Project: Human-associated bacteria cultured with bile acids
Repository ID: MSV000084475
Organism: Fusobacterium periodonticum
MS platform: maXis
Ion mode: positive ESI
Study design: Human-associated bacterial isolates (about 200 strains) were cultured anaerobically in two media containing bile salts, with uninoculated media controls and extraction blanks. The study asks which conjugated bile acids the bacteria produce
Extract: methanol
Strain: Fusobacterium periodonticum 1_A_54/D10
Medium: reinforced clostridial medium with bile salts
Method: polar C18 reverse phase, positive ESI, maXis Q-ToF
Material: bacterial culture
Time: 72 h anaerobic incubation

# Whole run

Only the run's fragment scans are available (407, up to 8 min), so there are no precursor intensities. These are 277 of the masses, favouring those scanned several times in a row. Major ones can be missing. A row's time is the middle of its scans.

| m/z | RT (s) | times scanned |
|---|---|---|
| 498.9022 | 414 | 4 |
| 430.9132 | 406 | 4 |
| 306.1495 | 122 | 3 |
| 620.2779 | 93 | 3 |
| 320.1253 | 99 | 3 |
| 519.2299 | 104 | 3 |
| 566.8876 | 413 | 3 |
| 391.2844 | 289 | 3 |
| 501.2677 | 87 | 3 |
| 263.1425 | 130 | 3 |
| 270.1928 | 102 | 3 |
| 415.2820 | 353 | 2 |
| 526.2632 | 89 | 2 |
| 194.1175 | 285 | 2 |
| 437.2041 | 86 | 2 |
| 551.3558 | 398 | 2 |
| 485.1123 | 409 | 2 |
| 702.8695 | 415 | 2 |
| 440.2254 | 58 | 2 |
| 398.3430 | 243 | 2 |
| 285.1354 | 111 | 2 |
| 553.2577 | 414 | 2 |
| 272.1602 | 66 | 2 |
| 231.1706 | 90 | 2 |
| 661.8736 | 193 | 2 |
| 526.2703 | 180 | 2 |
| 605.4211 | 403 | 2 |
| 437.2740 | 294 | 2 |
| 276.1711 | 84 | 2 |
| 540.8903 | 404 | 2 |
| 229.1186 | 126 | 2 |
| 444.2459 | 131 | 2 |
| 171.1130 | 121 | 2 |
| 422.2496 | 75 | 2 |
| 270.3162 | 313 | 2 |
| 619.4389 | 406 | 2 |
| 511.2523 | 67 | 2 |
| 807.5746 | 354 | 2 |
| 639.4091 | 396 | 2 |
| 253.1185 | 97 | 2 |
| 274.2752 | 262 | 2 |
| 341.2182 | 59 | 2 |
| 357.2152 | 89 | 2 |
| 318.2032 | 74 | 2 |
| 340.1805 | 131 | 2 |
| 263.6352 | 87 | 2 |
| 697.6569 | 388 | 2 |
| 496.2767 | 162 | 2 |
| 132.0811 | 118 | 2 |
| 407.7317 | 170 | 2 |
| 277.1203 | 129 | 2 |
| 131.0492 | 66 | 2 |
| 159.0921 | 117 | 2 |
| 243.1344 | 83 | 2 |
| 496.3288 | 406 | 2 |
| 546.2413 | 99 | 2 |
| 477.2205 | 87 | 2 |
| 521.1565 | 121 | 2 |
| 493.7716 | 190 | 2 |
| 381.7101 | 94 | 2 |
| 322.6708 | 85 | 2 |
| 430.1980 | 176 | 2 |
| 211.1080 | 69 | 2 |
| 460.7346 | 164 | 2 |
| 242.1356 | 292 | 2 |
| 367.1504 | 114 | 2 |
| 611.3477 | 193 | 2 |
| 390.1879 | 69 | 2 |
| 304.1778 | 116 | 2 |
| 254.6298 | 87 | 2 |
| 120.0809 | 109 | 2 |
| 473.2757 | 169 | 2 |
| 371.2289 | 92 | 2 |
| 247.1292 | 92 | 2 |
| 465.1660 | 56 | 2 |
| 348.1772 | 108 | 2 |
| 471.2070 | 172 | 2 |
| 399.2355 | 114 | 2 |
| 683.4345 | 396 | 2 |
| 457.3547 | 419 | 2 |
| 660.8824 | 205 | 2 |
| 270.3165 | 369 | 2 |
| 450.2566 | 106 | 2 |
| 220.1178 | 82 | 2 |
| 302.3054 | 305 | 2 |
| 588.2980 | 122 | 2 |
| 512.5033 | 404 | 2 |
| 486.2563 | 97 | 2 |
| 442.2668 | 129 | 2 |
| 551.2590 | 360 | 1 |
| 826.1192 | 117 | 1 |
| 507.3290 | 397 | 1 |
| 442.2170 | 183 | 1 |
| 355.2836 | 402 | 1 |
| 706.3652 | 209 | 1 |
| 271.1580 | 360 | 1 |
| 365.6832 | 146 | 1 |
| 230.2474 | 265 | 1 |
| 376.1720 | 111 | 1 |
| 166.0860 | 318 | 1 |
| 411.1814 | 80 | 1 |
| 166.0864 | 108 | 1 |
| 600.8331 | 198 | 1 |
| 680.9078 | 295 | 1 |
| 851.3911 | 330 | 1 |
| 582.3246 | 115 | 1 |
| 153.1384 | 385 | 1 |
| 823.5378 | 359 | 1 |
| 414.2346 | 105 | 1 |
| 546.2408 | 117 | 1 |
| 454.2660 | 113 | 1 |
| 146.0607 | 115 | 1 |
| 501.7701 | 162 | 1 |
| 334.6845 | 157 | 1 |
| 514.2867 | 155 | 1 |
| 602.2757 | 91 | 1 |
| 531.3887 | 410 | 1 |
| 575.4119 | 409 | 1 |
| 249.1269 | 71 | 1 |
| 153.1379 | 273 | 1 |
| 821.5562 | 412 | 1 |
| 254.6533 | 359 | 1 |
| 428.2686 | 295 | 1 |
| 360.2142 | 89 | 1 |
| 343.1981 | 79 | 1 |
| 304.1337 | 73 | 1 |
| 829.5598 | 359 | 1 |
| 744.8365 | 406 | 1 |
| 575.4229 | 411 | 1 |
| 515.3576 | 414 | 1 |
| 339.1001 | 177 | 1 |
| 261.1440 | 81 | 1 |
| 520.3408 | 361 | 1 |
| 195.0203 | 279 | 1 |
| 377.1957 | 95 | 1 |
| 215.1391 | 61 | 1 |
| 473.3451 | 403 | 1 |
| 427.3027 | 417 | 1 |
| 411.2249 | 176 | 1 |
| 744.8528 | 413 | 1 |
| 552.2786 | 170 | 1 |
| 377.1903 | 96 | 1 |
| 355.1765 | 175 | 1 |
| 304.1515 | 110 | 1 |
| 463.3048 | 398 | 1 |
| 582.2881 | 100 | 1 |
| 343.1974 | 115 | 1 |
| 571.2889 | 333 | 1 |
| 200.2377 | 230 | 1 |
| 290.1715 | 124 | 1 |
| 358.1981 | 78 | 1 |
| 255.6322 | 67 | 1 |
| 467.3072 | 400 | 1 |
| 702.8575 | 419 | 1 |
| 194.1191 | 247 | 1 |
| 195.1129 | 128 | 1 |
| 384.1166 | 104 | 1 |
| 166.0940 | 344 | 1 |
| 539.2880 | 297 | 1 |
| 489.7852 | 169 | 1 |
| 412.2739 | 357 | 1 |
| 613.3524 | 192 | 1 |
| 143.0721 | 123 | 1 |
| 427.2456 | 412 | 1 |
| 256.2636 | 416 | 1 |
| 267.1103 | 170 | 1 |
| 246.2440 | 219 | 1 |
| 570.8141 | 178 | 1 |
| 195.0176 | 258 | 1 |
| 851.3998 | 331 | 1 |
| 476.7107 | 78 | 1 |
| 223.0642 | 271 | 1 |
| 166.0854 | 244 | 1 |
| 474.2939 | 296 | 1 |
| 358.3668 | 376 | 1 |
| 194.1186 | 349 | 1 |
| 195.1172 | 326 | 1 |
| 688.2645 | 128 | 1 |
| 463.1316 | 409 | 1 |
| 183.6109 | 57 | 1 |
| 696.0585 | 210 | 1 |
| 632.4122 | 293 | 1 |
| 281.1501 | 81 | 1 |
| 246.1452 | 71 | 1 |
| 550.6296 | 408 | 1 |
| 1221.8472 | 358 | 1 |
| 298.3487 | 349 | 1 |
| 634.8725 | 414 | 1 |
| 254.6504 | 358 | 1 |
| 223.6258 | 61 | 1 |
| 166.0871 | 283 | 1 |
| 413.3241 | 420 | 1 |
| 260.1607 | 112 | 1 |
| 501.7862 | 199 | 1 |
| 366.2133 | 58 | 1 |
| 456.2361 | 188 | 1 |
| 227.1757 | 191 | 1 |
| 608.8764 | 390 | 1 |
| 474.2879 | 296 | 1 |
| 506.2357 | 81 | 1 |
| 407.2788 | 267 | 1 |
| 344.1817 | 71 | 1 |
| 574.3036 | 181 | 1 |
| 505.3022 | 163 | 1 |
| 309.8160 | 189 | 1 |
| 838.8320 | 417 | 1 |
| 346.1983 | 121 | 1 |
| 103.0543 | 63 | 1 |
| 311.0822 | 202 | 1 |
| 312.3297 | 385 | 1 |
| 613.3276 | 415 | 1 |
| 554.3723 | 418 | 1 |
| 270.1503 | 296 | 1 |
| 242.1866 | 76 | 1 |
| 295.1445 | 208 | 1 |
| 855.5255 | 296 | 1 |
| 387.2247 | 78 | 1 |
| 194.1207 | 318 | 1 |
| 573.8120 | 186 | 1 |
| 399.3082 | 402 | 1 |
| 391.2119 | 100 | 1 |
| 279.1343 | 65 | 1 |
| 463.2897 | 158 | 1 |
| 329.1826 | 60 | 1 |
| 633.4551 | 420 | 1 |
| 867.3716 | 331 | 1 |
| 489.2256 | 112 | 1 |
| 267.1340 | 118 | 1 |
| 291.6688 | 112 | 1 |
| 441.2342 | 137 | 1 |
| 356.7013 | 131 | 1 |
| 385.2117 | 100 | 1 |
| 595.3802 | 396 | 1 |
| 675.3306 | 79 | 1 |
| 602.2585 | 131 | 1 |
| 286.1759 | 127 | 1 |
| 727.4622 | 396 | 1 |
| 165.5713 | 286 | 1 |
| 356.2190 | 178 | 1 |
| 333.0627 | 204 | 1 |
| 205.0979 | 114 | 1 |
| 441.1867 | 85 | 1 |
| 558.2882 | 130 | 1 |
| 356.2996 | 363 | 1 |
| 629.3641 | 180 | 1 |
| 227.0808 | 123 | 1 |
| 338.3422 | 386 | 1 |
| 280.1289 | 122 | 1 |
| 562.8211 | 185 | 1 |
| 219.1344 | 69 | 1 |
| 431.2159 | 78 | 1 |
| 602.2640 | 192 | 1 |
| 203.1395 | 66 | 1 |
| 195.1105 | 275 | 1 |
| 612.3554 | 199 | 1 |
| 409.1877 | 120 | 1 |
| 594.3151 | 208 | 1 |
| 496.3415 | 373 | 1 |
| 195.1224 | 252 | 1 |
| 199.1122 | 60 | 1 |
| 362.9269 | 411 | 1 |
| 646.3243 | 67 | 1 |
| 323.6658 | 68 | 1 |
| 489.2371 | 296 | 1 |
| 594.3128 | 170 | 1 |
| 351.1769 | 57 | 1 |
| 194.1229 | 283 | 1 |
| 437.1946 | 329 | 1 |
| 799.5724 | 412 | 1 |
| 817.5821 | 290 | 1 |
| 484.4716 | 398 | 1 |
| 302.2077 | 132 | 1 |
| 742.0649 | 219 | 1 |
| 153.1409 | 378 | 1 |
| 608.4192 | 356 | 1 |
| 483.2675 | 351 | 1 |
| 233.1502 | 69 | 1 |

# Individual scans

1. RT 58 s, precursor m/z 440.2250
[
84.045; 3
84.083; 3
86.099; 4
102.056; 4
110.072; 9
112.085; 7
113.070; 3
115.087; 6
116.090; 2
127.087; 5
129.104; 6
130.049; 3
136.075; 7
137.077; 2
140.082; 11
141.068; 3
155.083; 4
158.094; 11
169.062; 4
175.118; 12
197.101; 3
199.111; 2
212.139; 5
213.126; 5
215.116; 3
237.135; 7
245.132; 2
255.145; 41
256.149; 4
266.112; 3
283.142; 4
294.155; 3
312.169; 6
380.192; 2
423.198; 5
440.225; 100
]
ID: Ion C18H30N7O6+, likely [M+H]+ of C18H29N7O6; structure open. Likely class: Polypeptides.
Ranked candidates for C18H29N7O6 [M+H]+:
  N=C(N)NCCCC(NC(=O)C1CCCN1C(=O)CNC(=O)C1CCC(=O)N1)C(=O)O (in silico) 16%
  none of these 84%
Peak formulas, by exact mass:
  84.045 C4H6NO+
  113.070 C5H9N2O+
  115.087 C5H11N2O+
  127.087 C6H11N2O+
  130.049 C5H8NO3+
  136.075 C6H8N4+•
  140.082 C6H10N3O+
  175.118 C6H15N4O2+
  212.139 C10H18N3O2+
  213.126 C13H15N3+•
  237.135 C11H17N4O2+
  255.145 C11H19N4O3+
  294.155 C13H20N5O3+
  380.192 C17H26N5O5+ loss of CH4N2O
  423.198 C18H27N6O6+ loss of NH3
  440.225 C18H30N7O6+ precursor

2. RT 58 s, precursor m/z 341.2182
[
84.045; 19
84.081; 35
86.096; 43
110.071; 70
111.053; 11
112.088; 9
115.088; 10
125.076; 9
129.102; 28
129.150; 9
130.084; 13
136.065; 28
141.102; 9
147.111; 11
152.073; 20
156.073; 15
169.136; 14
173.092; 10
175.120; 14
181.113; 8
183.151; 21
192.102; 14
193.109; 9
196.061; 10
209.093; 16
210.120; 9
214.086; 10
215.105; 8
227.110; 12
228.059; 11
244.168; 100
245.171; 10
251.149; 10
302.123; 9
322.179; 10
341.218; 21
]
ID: Likely prolylprolyllysine, NCCCCC(NC(=O)C1CCCN1C(=O)C1CCCN1)C(=O)O or a close isomer (C16H28N4O4, [M+H]+). A better scan would help confirm this.
Ranked candidates for C16H28N4O4 [M+H]+:
  prolylprolyllysine, NCCCCC(NC(=O)C1CCCN1C(=O)C1CCCN1)C(=O)O 32%
  none of these 68%
Peak formulas, by exact mass:
  84.045 C4H6NO+
  84.081 C5H10N+
  86.096 C5H12N+
  110.071 C5H8N3+
  115.088 C5H11N2O+
  129.102 C6H13N2O+
  141.102 C7H13N2O+
  173.092 C7H13N2O3+
  192.102 C11H14NO2+
  193.109 C9H13N4O+
  196.061 C9H10NO4+
  209.093 C10H13N2O3+
  244.168 C14H20N4+•
  251.149 C12H19N4O2+ loss of C4H10O2
  341.218 C16H29N4O4+ precursor

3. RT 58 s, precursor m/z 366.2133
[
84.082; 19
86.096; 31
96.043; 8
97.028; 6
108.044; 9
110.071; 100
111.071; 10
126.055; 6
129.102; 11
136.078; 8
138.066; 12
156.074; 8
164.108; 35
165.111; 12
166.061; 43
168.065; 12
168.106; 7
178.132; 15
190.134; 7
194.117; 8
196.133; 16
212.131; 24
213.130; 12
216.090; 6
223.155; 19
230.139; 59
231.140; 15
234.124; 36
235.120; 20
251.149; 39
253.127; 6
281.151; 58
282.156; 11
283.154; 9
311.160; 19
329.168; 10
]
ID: [M+H]+ of C17H27N5O4; a weak lead is CCC(C)C(N)C(=O)NC(Cc1cnc[nH]1)C(=O)N1CCCC1C(=O)O or something close to it.
Peak formulas, by exact mass:
  86.096 C5H12N+
  97.028 C5H5O2+
  108.044 C6H6NO+
  110.071 C5H8N3+
  126.055 C6H8NO2+
  129.102 C6H13N2O+
  138.066 C6H8N3O+
  166.061 C7H8N3O2+
  190.134 C11H16N3+
  194.117 C11H16NO2+
  196.133 C11H18NO2+
  212.131 C14H16N2+•
  223.155 C11H19N4O+
  234.124 C12H16N3O2+
  251.149 C12H19N4O2+
  281.151 C14H21N2O4+ loss of C3H7N3
  311.160 C13H21N5O4+•

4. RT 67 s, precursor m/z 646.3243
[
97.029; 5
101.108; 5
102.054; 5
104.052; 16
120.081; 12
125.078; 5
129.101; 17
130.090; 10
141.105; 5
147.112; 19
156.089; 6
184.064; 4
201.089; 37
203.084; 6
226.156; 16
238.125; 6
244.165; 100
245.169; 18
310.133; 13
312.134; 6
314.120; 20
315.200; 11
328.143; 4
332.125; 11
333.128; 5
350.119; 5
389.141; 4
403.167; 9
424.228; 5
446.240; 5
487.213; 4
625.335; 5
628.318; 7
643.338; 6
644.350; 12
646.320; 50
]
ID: [M+H]+ of C27H47N7O9S; a weak lead is CSCCC(NC(=O)C(C)NC(=O)C(N)CCC(=O)O)C(=O)NC(C)C(=O)N1CCCC1C(=O)NC(CCCCN)C(=O)O or something close to it. Likely class: Polypeptides.
Peak formulas, by exact mass:
  97.029 C5H5O2+
  101.108 C5H13N2+
  102.054 C4H8NO2+
  104.052 C4H10NS+
  120.081 C8H10N+
  184.064 C5H14NO4S+
  201.089 C9H9N6+
  244.165 C11H22N3O3+
  389.141 C13H21N6O8+
  646.320 C27H48N7O9S+ precursor

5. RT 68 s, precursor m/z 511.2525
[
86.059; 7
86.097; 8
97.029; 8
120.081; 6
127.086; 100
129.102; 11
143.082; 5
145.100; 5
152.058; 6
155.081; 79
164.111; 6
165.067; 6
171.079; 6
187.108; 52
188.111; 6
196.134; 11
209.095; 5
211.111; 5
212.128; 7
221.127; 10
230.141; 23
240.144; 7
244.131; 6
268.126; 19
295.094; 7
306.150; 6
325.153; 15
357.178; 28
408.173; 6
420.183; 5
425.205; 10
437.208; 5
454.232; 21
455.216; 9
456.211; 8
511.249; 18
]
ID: [M+H]+ of C22H34N6O8; a weak lead is CC(NC(=O)C1CCCN1C(=O)CNC(=O)C1CC(O)CN1C(=O)C1CCCN1C(=O)CN)C(=O)O or something close to it.
Peak formulas, by exact mass:
  86.097 C5H12N+
  97.029 C5H5O2+
  120.081 C8H10N+
  127.086 C6H11N2O+
  129.102 C6H13N2O+
  143.082 C6H11N2O2+
  155.081 C7H11N2O2+
  187.108 C8H15N2O3+
  196.134 C11H18NO2+
  212.128 C11H18NO3+
  230.141 C12H16N5+
  295.094 C13H15N2O6+
  325.153 C19H21N2O3+
  455.216 C20H31N4O8+ loss of C2H4N2
  511.249 C22H35N6O8+ precursor

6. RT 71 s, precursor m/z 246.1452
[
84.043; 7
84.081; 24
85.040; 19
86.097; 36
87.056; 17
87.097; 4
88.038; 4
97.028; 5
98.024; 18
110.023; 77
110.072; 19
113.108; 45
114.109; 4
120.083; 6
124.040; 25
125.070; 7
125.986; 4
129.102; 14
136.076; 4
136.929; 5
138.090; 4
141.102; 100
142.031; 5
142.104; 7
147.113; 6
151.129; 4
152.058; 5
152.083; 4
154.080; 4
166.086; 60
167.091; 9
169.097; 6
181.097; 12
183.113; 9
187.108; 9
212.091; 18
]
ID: [M+H]+ of C10H19N3O4; a weak lead is Asn-Leu, CC(C)CC(NC(=O)C(N)CC(N)=O)C(=O)O or something close to it. Likely class: Carboxylic acids and derivatives.
Peak formulas, by exact mass:
  84.081 C5H10N+
  85.040 C3H5N2O+
  86.097 C5H12N+
  87.056 C3H7N2O+
  97.028 C5H5O2+
  98.024 C4H4NO2+
  110.023 C5H4NO2+
  113.108 C6H13N2+
  124.040 C6H6NO2+
  125.070 C6H9N2O+
  129.102 C6H13N2O+
  141.102 C7H13N2O+
  147.113 C6H15N2O2+ loss of C4H5NO2
  166.086 C9H12NO2+
  169.097 C8H13N2O2+ loss of C2H7NO2
  181.097 C9H13N2O2+
  183.113 C9H15N2O2+ loss of CH5NO2
  187.108 C8H15N2O3+ loss of C2H5NO

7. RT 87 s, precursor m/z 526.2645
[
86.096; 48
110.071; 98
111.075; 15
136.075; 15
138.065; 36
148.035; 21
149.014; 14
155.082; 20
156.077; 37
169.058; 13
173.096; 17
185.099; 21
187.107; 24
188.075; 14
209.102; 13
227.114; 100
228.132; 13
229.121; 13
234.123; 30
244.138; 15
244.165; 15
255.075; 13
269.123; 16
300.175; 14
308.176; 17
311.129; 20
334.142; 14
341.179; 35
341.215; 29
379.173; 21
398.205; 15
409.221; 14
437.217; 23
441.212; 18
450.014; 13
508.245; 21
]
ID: Ion C22H36N7O8+, likely [M+H]+ of C22H35N7O8; structure open. A better scan would help confirm this.
Ranked candidates for C22H35N7O8 [M+H]+:
  CCC(C)C(NC(=O)CNC(=O)C(N)CCC(=O)O)C(=O)NC(Cc1cnc[nH]1)C(=O)NC(C)C(=O)O (in silico) 10%
  CC(C)CC(NC(=O)CNC(=O)C(N)CCC(=O)O)C(=O)NC(Cc1cnc[nH]1)C(=O)NC(C)C(=O)O 6%
  none of these 84%
Peak formulas, by exact mass:
  86.096 C5H12N+
  110.071 C5H8N3+
  138.065 C6H8N3O+
  148.035 C3H6N3O4+
  155.082 C7H11N2O2+
  156.077 C6H10N3O2+
  173.096 C12H13O+
  187.107 C8H15N2O3+
  228.132 C8H16N6O2+•
  229.121 C15H17O2+
  244.165 C11H22N3O3+
  255.075 C14H11N2O3+
  308.176 C19H22N3O+
  341.179 C10H25N6O7+

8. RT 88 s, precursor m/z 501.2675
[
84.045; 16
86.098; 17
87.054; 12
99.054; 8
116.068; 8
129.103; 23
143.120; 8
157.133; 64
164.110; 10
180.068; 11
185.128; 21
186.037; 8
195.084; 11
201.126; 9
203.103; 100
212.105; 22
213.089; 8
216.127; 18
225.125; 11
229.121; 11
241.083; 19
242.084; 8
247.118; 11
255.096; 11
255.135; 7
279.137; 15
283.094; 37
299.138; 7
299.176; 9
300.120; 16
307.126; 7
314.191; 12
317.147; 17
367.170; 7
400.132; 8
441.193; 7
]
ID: Ion C21H37N6O8+, likely [M+H]+ of C21H36N6O8; structure open. Likely class: Polypeptides.
Peak formulas, by exact mass:
  84.045 C4H6NO+
  99.054 C4H7N2O+
  129.103 C6H13N2O+
  157.133 C8H17N2O+
  180.068 C12H8N2+•
  185.128 C9H17N2O2+
  225.125 C14H15N3+•
  283.094 C12H15N2O6+
  299.176 C18H23N2O2+
  300.120 C12H18N3O6+

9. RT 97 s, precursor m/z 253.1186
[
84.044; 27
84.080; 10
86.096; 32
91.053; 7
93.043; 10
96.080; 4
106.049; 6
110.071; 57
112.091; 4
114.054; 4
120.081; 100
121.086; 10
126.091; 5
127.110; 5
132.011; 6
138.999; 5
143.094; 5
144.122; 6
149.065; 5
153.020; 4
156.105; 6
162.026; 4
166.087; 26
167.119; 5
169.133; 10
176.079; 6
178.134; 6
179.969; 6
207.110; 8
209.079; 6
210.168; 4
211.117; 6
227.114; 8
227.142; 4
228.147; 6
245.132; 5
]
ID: [M+H]+ of C12H16N2O4; a weak lead is Ser-phe, NC(CO)C(=O)NC(Cc1ccccc1)C(=O)O or something close to it. Likely class: Carboxylic acids and derivatives.
Ranked candidates for C12H16N2O4 [M+H]+:
  Ser-phe, NC(CO)C(=O)NC(Cc1ccccc1)C(=O)O 15%
  H-Phe-Ser-OH, NC(Cc1ccccc1)C(=O)NC(CO)C(=O)O 6%
  none of these 79%
Peak formulas, by exact mass:
  84.044 C4H6NO+
  84.080 C5H10N+
  86.096 C5H12N+
  96.080 C6H10N+
  106.049 C3H8NO3+
  120.081 C8H10N+
  126.091 C7H12NO+
  166.087 C9H12NO2+ loss of C3H5NO2
  169.133 C9H17N2O+ loss of C3O3

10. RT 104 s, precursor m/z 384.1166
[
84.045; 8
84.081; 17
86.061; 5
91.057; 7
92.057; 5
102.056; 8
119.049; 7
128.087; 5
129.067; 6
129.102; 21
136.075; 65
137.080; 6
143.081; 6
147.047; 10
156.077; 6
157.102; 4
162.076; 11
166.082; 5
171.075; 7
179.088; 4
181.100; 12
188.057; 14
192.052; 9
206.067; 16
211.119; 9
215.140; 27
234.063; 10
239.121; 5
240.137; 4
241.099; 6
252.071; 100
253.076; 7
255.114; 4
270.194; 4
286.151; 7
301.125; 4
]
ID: [M+H]+ of C14H17N5O8, probably S-N6-succinyladenosine, O=C(O)CC(Nc1ncnc2c1ncn2C1OC(CO)C(O)C1O)C(=O)O. Likely class: Purine nucleosides.
Ranked candidates for C14H17N5O8 [M+H]+:
  S-N6-succinyladenosine, O=C(O)CC(Nc1ncnc2c1ncn2C1OC(CO)C(O)C1O)C(=O)O 78%
  none of these 22%
Peak formulas, by exact mass:
  84.045 C4H6NO+
  84.081 C5H10N+
  86.061 C4H8NO+
  119.049 C8H7O+
  129.102 C6H13N2O+
  136.075 C8H10NO+
  143.081 C6H11N2O2+
  156.077 C6H10N3O2+
  162.076 C6H12NO4+
  166.082 C4H12N3O4+
  188.057 C8H6N5O+
  192.052 C7H6N5O2+
  206.067 C8H8N5O2+
  211.119 C9H15N4O2+
  234.063 C9H8N5O3+
  252.071 C8H14NO8+

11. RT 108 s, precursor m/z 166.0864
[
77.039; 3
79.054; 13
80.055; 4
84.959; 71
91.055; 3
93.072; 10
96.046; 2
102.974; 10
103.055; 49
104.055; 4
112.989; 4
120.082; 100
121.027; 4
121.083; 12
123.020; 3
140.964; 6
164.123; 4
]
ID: [M+H]+ of C9H11NO2, probably Phenylalanine, NC(Cc1ccccc1)C(=O)O.
Ranked candidates for C9H11NO2 [M+H]+:
  Phenylalanine, NC(Cc1ccccc1)C(=O)O 88%
  none of these 12%
Peak formulas, by exact mass:
  79.054 C6H7+ from *c1ccccc1
  103.055 C8H7+ loss of CH5NO2
  120.082 C8H10N+ phenylalanine immonium

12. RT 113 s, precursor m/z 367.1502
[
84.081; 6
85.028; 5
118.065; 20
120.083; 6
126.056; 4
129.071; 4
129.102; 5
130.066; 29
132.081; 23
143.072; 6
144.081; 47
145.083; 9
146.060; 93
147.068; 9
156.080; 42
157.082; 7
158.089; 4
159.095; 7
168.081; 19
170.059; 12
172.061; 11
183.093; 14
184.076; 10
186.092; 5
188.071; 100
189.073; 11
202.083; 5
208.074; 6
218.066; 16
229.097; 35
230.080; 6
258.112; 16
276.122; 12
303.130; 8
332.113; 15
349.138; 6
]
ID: C17H22N2O7, [M+H]+: 1-beta-D-Glucopyranosyl-L-tryptophan or an isomer (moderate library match). NC(Cc1cn(C2OC(CO)C(O)C(O)C2O)c2ccccc12)C(=O)O.
Peak formulas, by exact mass:
  85.028 C4H5O2+
  118.065 C8H8N+
  132.081 C9H10N+
  144.081 C10H10N+
  146.060 C9H8NO+
  156.080 C11H10N+
  168.081 C12H10N+
  172.061 C7H10NO4+
  183.093 C12H11N2+
  184.076 C12H10NO+
  186.092 C12H12NO+
  188.071 C11H10NO2+
  218.066 C8H12NO6+
  229.097 C13H13N2O2+
  230.080 C13H12NO3+
  258.112 C15H16NO3+
  276.122 C15H18NO4+ loss of C2H5NO3
  332.113 C17H18NO6+ loss of H2O + NH3

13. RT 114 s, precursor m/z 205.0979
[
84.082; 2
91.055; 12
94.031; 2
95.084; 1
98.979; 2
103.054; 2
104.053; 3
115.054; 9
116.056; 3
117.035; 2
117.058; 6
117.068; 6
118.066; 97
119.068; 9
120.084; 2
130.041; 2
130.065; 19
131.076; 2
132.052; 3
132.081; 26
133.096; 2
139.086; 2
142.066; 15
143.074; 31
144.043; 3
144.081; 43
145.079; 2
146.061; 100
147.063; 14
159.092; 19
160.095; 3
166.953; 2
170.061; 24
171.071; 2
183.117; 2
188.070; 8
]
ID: Putatively Tryptophan (C11H12N2O2, [M+H]+): NC(Cc1c[nH]c2ccccc12)C(=O)O.
Peak formulas, by exact mass:
  91.055 C7H7+
  115.054 C9H7+ loss of C2H6N2O2
  118.066 C8H8N+ from *c1c[nH]c2ccccc12
  130.065 C9H8N+ indolylmethyl (quinolinium)
  132.081 C9H10N+ from *Cc1c[nH]c2ccccc12
  142.066 C10H8N+ loss of CH5NO2
  143.074 C10H9N+•
  144.081 C10H10N+ loss of CH3NO2
  146.061 C9H8NO+ loss of C2H5NO
  159.092 C10H11N2+ tryptophan immonium
  170.061 C11H8NO+ loss of H2O + NH3
  188.070 C11H10NO2+ loss of NH3

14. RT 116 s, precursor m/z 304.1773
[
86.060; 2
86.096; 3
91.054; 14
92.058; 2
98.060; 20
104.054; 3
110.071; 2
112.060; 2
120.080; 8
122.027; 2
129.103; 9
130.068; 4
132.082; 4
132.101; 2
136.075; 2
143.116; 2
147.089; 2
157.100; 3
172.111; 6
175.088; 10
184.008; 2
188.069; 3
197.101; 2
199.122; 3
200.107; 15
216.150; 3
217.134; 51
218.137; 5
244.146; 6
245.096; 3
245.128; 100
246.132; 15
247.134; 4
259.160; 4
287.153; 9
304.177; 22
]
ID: Likely N=C(N)NCCCC1NC(=O)C(Cc2ccccc2)NC1=O or a close isomer (C15H21N5O2, [M+H]+). Likely class: Carboxylic acids and derivatives.
Peak formulas, by exact mass:
  91.054 C7H7+
  98.060 C5H8NO+
  120.080 C8H10N+
  129.103 C6H13N2O+
  200.107 C13H14NO+
  217.134 C13H17N2O+ loss of C2H5N3O
  245.128 C14H17N2O2+ loss of CH5N3
  304.177 C15H22N5O2+ precursor

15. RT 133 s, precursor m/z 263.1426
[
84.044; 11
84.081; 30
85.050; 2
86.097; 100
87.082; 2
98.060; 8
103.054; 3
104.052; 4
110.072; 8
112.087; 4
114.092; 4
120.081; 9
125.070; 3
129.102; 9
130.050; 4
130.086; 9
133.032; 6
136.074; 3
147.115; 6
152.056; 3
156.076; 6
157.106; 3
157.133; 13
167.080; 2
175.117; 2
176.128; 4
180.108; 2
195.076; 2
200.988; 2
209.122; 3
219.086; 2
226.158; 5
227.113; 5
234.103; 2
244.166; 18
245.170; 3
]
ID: Ion C11H23N2O3S+, likely [M+H]+ of C11H22N2O3S; structure open.
Ranked candidates for C11H22N2O3S [M+H]+:
  Leu-met, CSCCC(NC(=O)C(N)CC(C)C)C(=O)O 17%
  H-Ile-Met-OH, CCC(C)C(N)C(=O)NC(CCSC)C(=O)O 6%
  none of these 77%
Peak formulas, by exact mass:
  84.044 C4H6NO+
  84.081 C5H10N+
  86.097 C5H12N+
  98.060 C5H8NO+
  120.081 C8H10N+
  129.102 C6H13N2O+
  130.050 C5H8NO3+
  130.086 C6H12NO2+
  133.032 C5H9O2S+
  157.133 C8H17N2O+

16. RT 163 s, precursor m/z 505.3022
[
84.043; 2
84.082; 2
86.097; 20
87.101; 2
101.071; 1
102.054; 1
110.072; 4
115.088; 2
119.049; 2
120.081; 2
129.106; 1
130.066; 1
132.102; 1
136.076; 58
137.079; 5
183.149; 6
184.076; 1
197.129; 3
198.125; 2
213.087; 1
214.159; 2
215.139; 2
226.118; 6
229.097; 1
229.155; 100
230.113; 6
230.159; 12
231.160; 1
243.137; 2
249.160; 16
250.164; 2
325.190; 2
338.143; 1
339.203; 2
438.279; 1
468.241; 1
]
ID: [M+H]+ of C26H40N4O6; a weak lead is CCC(C)C(NC(=O)C1CCCN1C(=O)C(NC(=O)C(N)Cc1ccc(O)cc1)C(C)CC)C(=O)O or something close to it.
Ranked candidates for C26H40N4O6 [M+H]+:
  CCC(C)C(NC(=O)C1CCCN1C(=O)C(NC(=O)C(N)Cc1ccc(O)cc1)C(C)CC)C(=O)O 38%
  CCC(C)C(NC(=O)C1CCCN1C(=O)C(CC(C)C)NC(=O)C(N)Cc1ccc(O)cc1)C(=O)O (in silico) 3%
  CCC(C)C(NC(=O)C(N)Cc1ccc(O)cc1)C(=O)N1CCCC1C(=O)NC(CC(C)C)C(=O)O (in silico) 3%
  none of these 56%
Peak formulas, by exact mass:
  86.097 C5H12N+
  136.076 C8H10NO+
  183.149 C10H19N2O+
  226.118 C10H16N3O3+
  229.155 C11H21N2O3+
  230.113 C9H16N3O4+
  249.160 C14H21N2O2+

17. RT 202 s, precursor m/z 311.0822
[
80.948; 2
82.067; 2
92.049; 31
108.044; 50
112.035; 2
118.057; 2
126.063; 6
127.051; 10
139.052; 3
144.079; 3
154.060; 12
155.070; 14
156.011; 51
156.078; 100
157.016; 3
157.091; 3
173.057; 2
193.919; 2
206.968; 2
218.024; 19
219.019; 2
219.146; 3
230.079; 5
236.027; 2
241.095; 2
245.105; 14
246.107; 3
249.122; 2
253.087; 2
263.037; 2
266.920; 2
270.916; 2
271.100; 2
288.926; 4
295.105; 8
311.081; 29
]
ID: [M+H]+ of C12H14N4O4S. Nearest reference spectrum Sulfadimethoxine, O(C)c1nc(NS(=O)(=O)c2ccc(N)cc2)cc(OC)n1; the fit is partial, so an isomer is as likely. Ambiguous: Sulfadoxine (COc1ncnc(NS(=O)(=O)c2ccc(N)cc2)c1OC) fits too.
Peak formulas, by exact mass:
  92.049 C6H6N+
  108.044 C6H6NO+
  127.051 C5H7N2O2+
  155.070 C8H11O3+
  156.011 C6H6NO2S+
  218.024 C6H8N3O4S+ loss of C6H7N
  311.081 C12H15N4O4S+ precursor

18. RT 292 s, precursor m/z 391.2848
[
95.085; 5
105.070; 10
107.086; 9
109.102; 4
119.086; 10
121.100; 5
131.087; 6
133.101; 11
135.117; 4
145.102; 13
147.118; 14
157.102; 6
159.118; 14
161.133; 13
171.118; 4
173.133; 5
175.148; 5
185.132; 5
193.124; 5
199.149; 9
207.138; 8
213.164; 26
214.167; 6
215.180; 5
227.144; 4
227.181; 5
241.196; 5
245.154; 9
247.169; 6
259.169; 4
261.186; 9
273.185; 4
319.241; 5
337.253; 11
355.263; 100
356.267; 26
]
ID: [M+H-H2O]+ of cholic acid (C24H40O5); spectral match. CC(CCC(=O)O)C1CCC2C3C(O)CC4CC(O)CCC4(C)C3CC(O)C12C Ambiguous: CC(CCC(=O)O)C1CCC2(O)C3C(O)CC4CC(O)CCC4(C)C3CCC12C fits too. Class: Steroids and steroid derivatives.
Peak formulas, by exact mass:
  95.085 C7H11+
  105.070 C8H9+
  107.086 C8H11+
  109.102 C8H13+
  119.086 C9H11+
  121.100 C9H13+
  131.087 C10H11+
  133.101 C10H13+
  135.117 C10H15+
  145.102 C11H13+
  159.118 C12H15+
  161.133 C12H17+
  173.133 C13H17+
  175.148 C13H19+
  185.132 C14H17+
  199.149 C15H19+
  207.138 C13H19O2+
  213.164 C16H21+
  215.180 C16H23+
  241.196 C18H25+
  245.154 C16H21O2+
  247.169 C16H23O2+
  259.169 C17H23O2+
  261.186 C17H25O2+
  273.185 C18H25O2+
  319.241 C24H31+
  337.253 C24H33O+ loss of 3 H2O
  355.263 C24H35O2+ loss of 2 H2O

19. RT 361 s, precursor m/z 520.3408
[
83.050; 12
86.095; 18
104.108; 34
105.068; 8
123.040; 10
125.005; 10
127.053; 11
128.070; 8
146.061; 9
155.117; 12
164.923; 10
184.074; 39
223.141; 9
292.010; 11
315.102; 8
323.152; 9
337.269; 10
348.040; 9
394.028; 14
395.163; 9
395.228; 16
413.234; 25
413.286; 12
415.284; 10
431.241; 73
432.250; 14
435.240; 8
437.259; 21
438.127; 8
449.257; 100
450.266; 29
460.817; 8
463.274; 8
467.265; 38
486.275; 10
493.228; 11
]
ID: lysophosphatidylcholine; LPC 18:2; C26H50NO7P; [M+H]+.
Peak formulas, by exact mass:
  104.108 C5H14NO+
  128.070 C6H10NO2+
  146.061 C9H8NO+
  184.074 C5H15NO4P+
  431.241 C21H38NO6P+•
  432.250 C21H39NO6P+ loss of C5H12O

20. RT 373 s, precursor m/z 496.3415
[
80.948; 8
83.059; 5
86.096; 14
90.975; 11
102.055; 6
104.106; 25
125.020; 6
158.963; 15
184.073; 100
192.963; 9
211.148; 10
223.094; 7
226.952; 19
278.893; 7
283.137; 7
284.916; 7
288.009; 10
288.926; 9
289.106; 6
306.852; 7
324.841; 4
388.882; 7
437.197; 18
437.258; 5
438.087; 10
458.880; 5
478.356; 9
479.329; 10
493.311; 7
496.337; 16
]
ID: LPC 16:0, C24H50NO7P, [M+H]+; lysophosphatidylcholine by its class-specific fragments. Branching and the place of the chain on the backbone are not determined.
Peak formulas, by exact mass:
  86.096 C5H12N+
  102.055 C4H8NO2+
  104.106 C5H14NO+
  184.073 C5H15NO4P+
  211.148 C16H19+
  496.337 C24H51NO7P+ precursor

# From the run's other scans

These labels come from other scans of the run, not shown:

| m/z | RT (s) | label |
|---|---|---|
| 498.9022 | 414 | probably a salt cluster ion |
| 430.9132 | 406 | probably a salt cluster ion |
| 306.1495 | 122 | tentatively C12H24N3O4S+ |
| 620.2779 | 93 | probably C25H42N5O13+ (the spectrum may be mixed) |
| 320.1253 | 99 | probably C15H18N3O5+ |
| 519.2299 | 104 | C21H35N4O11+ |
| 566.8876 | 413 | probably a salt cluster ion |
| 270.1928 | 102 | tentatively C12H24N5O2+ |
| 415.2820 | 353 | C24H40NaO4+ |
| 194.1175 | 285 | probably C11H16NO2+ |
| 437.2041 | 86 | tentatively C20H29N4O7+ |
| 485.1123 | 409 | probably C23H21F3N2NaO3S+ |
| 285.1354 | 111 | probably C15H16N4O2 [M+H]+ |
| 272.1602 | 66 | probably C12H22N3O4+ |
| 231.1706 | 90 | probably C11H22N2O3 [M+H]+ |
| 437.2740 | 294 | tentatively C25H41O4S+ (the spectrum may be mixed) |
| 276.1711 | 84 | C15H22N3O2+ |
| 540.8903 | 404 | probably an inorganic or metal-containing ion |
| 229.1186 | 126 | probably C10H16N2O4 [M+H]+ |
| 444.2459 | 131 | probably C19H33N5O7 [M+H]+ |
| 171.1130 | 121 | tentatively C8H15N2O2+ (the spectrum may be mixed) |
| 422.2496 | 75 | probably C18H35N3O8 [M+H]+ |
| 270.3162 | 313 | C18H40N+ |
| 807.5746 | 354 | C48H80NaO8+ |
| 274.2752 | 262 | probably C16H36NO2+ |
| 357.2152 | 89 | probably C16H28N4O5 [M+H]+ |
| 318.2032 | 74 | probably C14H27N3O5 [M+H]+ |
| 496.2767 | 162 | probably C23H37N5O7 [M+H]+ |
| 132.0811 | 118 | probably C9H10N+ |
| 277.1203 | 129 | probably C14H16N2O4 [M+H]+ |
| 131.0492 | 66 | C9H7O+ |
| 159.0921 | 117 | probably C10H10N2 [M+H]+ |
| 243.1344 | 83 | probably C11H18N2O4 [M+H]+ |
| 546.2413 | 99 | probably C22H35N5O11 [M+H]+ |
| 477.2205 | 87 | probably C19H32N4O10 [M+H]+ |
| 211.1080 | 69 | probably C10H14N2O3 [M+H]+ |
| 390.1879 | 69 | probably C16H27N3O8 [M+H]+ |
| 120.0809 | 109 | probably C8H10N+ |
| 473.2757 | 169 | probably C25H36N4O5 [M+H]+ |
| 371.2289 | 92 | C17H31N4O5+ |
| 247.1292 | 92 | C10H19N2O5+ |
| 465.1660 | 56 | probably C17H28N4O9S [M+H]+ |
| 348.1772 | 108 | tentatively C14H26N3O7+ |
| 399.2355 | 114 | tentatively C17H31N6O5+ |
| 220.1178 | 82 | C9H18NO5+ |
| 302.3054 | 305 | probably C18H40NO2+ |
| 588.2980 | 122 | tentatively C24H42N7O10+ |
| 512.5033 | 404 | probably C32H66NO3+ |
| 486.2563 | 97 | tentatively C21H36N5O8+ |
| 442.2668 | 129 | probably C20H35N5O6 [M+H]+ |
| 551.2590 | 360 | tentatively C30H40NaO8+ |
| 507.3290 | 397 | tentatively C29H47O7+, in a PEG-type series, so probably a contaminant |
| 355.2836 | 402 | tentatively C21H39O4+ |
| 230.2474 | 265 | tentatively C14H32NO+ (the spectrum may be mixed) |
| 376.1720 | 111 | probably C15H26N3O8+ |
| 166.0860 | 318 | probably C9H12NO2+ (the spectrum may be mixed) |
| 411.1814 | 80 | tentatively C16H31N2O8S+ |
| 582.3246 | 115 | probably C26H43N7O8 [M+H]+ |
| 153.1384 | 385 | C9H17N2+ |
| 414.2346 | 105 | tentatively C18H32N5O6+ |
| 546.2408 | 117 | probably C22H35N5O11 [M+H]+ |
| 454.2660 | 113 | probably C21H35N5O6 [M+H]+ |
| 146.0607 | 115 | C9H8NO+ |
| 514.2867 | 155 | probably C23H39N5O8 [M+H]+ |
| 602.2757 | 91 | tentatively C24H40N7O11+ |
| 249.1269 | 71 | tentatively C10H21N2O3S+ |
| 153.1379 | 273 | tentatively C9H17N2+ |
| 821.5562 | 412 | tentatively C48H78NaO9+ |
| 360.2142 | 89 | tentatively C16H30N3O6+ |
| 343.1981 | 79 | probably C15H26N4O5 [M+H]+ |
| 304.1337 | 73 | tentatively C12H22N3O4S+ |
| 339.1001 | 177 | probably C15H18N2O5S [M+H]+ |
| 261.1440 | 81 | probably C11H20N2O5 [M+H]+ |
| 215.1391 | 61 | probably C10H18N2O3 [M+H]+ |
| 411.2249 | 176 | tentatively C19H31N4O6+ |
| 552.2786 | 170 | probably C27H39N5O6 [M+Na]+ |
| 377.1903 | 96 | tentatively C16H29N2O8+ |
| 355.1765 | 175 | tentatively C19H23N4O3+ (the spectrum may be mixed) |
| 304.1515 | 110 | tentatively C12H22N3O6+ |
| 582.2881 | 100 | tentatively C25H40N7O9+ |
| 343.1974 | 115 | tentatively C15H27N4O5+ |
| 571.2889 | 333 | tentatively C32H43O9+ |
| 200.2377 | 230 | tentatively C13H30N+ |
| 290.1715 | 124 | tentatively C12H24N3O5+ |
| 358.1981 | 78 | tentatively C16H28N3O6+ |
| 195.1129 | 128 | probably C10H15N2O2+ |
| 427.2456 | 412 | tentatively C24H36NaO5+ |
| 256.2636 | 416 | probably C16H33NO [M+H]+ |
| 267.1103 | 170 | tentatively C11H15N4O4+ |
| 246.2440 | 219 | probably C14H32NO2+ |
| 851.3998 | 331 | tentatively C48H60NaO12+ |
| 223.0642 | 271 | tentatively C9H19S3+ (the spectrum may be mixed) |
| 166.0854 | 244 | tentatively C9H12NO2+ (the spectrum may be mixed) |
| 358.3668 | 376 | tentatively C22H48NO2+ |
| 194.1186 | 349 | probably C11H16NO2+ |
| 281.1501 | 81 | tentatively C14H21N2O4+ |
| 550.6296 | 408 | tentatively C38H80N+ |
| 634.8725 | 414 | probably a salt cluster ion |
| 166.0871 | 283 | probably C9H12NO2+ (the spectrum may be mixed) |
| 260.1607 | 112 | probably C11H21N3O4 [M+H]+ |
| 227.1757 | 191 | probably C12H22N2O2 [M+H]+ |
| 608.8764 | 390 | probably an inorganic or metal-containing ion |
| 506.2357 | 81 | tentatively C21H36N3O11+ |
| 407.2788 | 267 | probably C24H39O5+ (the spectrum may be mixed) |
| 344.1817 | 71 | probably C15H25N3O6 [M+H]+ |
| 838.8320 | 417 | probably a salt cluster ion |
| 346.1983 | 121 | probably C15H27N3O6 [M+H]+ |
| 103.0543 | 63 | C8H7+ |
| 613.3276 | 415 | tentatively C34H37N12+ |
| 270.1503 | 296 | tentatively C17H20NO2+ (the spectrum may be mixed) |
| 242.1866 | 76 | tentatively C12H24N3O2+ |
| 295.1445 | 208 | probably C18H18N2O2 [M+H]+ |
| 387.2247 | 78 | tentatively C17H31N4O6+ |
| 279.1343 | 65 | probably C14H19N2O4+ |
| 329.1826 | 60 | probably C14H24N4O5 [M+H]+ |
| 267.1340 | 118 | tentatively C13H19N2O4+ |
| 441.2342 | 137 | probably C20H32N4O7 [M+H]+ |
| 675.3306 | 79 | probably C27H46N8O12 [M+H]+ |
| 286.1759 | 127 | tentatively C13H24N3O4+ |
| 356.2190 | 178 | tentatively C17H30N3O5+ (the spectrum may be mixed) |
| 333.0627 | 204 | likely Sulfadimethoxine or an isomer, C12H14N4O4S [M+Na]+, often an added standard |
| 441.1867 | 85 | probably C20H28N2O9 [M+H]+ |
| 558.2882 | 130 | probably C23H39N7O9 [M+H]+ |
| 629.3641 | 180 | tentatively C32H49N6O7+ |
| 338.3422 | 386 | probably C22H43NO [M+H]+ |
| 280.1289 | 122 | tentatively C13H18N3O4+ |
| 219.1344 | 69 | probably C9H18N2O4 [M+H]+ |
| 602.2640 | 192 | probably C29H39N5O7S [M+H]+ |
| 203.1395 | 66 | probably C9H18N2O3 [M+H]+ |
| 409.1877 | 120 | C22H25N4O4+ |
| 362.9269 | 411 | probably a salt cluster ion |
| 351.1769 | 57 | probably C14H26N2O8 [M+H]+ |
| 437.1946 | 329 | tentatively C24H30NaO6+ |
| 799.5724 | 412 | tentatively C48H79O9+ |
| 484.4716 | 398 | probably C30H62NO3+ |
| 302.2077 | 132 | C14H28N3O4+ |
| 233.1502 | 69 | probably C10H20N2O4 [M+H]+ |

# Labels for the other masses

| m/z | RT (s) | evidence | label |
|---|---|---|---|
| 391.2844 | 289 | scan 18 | putatively cholic acid or an isomer, C24H40O5 [M+H-H2O]+ |
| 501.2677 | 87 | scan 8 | probably C21H36N6O8 [M+H]+ |
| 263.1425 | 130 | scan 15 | probably C11H22N2O3S [M+H]+ |
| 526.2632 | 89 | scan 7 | probably C22H35N7O8 [M+H]+ |
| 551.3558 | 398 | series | probably a PEG-type polymer or detergent, one of a series with steps of C2H4O |
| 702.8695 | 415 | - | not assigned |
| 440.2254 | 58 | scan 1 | probably C18H29N7O6 [M+H]+ |
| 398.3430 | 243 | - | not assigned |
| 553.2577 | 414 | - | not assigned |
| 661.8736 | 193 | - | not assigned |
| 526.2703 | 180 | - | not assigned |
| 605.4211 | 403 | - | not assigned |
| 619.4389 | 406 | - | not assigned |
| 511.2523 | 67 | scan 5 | tentatively CC(NC(=O)C1CCCN1C(=O)CNC(=O)C1CC(O)CN1C(=O)C1CCCN1C(=O)CN)C(=O)O or an isomer, C22H34N6O8 [M+H]+ |
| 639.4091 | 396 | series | probably a PEG-type polymer or detergent, one of a series with steps of C2H4O |
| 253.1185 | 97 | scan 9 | tentatively Ser-phe or an isomer, C12H16N2O4 [M+H]+ |
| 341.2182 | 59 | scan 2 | likely prolylprolyllysine or an isomer, C16H28N4O4 [M+H]+ |
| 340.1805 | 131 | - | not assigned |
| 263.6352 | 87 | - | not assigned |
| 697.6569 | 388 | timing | probably [2M+Na]+ of the molecule that gives 338.3422 (C22H43NO) |
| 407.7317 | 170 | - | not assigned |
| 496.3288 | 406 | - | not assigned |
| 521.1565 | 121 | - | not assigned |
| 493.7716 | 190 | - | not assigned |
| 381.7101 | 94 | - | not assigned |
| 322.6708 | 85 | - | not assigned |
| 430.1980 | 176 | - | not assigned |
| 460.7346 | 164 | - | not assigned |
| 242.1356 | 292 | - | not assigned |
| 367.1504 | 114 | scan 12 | tentatively 1-beta-D-Glucopyranosyl-L-tryptophan or an isomer, C17H22N2O7 [M+H]+ |
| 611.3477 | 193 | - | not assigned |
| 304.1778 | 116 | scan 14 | likely N=C(N)NCCCC1NC(=O)C(Cc2ccccc2)NC1=O or an isomer, C15H21N5O2 [M+H]+ |
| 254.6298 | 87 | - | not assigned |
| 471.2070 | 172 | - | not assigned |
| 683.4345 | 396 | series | probably a PEG-type polymer or detergent, one of a series with steps of C2H4O |
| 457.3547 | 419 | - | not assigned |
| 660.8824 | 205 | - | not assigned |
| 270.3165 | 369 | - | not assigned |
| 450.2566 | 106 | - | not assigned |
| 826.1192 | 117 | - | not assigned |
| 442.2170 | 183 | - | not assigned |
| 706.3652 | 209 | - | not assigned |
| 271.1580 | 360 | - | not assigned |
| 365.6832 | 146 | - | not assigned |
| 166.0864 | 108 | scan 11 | likely Phenylalanine, C9H11NO2 [M+H]+ |
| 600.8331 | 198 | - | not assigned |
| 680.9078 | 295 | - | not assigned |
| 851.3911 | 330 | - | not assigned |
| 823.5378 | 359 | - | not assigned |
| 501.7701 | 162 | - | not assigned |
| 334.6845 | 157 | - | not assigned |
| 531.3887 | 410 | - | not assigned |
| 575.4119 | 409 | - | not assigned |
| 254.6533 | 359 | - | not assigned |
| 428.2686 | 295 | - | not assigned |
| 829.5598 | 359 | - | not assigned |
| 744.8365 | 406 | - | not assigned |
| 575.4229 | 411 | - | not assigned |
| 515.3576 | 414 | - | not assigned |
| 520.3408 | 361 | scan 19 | LPC 18:2, C26H50NO7P [M+H]+ |
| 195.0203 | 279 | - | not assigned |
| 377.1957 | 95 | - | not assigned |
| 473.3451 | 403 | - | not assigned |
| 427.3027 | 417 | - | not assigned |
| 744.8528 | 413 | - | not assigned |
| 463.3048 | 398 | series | probably a PEG-type polymer or detergent, one of a series with steps of C2H4O |
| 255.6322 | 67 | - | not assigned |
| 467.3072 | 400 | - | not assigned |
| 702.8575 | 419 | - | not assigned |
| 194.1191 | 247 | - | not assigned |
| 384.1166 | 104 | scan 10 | likely S-N6-succinyladenosine, C14H17N5O8 [M+H]+ |
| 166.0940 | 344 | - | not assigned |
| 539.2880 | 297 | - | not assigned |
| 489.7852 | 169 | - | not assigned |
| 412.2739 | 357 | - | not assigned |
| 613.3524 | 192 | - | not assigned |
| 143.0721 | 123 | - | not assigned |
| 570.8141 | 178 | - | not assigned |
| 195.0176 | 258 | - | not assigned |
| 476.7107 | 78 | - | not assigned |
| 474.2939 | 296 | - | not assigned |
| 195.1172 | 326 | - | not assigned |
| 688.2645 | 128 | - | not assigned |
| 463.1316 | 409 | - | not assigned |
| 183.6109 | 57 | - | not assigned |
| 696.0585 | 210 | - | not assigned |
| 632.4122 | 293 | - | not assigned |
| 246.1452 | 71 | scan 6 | tentatively Asn-Leu or an isomer, C10H19N3O4 [M+H]+ |
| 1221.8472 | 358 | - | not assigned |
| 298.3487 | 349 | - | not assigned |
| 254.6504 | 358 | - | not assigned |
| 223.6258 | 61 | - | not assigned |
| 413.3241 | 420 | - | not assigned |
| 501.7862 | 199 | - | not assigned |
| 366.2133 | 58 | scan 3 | tentatively CCC(C)C(N)C(=O)NC(Cc1cnc[nH]1)C(=O)N1CCCC1C(=O)O or an isomer, C17H27N5O4 [M+H]+ |
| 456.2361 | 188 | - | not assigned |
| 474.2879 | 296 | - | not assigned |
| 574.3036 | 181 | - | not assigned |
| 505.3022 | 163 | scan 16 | tentatively CCC(C)C(NC(=O)C1CCCN1C(=O)C(NC(=O)C(N)Cc1ccc(O)cc1)C(C)CC)C(=O)O or an isomer, C26H40N4O6 [M+H]+ |
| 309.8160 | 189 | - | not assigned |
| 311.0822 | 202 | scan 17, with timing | probably [M+H]+ of the molecule that gives 333.0627 (likely Sulfadimethoxine or an isomer), often an added standard |
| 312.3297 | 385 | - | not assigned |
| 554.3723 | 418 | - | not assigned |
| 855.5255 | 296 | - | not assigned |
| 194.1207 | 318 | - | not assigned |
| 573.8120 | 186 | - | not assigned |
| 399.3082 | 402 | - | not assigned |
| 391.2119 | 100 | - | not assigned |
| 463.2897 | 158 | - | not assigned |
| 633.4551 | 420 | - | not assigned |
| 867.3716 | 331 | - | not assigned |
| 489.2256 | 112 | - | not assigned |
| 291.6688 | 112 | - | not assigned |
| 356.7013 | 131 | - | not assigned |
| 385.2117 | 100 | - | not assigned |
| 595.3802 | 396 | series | probably a PEG-type polymer or detergent, one of a series with steps of C2H4O |
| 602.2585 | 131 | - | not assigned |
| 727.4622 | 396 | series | probably a PEG-type polymer or detergent, one of a series with steps of C2H4O |
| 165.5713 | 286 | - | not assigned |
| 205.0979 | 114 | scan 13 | putatively Tryptophan, C11H12N2O2 [M+H]+ |
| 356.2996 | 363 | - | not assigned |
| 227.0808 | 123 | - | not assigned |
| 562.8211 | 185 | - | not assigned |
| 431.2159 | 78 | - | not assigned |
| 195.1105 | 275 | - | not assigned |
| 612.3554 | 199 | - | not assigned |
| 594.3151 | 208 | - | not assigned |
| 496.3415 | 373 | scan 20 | LPC 16:0, C24H50NO7P [M+H]+ |
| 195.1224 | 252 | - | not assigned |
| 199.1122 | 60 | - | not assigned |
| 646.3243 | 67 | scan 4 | tentatively CSCCC(NC(=O)C(C)NC(=O)C(N)CCC(=O)O)C(=O)NC(C)C(=O)N1CCCC1C(=O)NC(CCCCN)C(=O)O or an isomer, C27H47N7O9S [M+H]+ |
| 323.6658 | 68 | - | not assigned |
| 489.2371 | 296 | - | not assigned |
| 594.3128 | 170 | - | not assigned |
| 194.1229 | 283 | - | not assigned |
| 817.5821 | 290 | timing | probably [2M+H]+ of the molecule that gives 391.2844 (putatively cholic acid or an isomer) |
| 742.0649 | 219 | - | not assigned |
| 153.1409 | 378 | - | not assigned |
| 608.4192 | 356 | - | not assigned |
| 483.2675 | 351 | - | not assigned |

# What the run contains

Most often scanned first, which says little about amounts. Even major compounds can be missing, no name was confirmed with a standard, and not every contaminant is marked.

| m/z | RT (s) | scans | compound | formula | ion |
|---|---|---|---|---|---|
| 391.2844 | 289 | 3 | putatively cholic acid or an isomer | C24H40O5 | [M+H-H2O]+ |
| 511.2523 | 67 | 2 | tentatively CC(NC(=O)C1CCCN1C(=O)CNC(=O)C1CC(O)CN1C(=O)C1CCCN1C(=O)CN)C(=O)O or an isomer | C22H34N6O8 | [M+H]+ |
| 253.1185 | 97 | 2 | tentatively Ser-phe or an isomer | C12H16N2O4 | [M+H]+ |
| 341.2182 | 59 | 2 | likely prolylprolyllysine or an isomer | C16H28N4O4 | [M+H]+ |
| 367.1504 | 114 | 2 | tentatively 1-beta-D-Glucopyranosyl-L-tryptophan or an isomer | C17H22N2O7 | [M+H]+ |
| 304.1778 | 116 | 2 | likely N=C(N)NCCCC1NC(=O)C(Cc2ccccc2)NC1=O or an isomer | C15H21N5O2 | [M+H]+ |
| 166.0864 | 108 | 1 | likely Phenylalanine | C9H11NO2 | [M+H]+ |
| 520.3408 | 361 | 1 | LPC 18:2 | C26H50NO7P | [M+H]+ |
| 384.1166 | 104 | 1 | likely S-N6-succinyladenosine | C14H17N5O8 | [M+H]+ |
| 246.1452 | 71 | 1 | tentatively Asn-Leu or an isomer | C10H19N3O4 | [M+H]+ |
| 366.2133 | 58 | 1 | tentatively CCC(C)C(N)C(=O)NC(Cc1cnc[nH]1)C(=O)N1CCCC1C(=O)O or an isomer | C17H27N5O4 | [M+H]+ |
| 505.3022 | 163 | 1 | tentatively CCC(C)C(NC(=O)C1CCCN1C(=O)C(NC(=O)C(N)Cc1ccc(O)cc1)C(C)CC)C(=O)O or an isomer | C26H40N4O6 | [M+H]+ |
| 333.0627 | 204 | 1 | likely Sulfadimethoxine or an isomer, often an added standard | C12H14N4O4S | [M+Na]+ |
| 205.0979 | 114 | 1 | putatively Tryptophan | C11H12N2O2 | [M+H]+ |
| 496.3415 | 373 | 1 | LPC 16:0 | C24H50NO7P | [M+H]+ |
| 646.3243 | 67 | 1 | tentatively CSCCC(NC(=O)C(C)NC(=O)C(N)CCC(=O)O)C(=O)NC(C)C(=O)N1CCCC1C(=O)NC(CCCCN)C(=O)O or an isomer | C27H47N7O9S | [M+H]+ |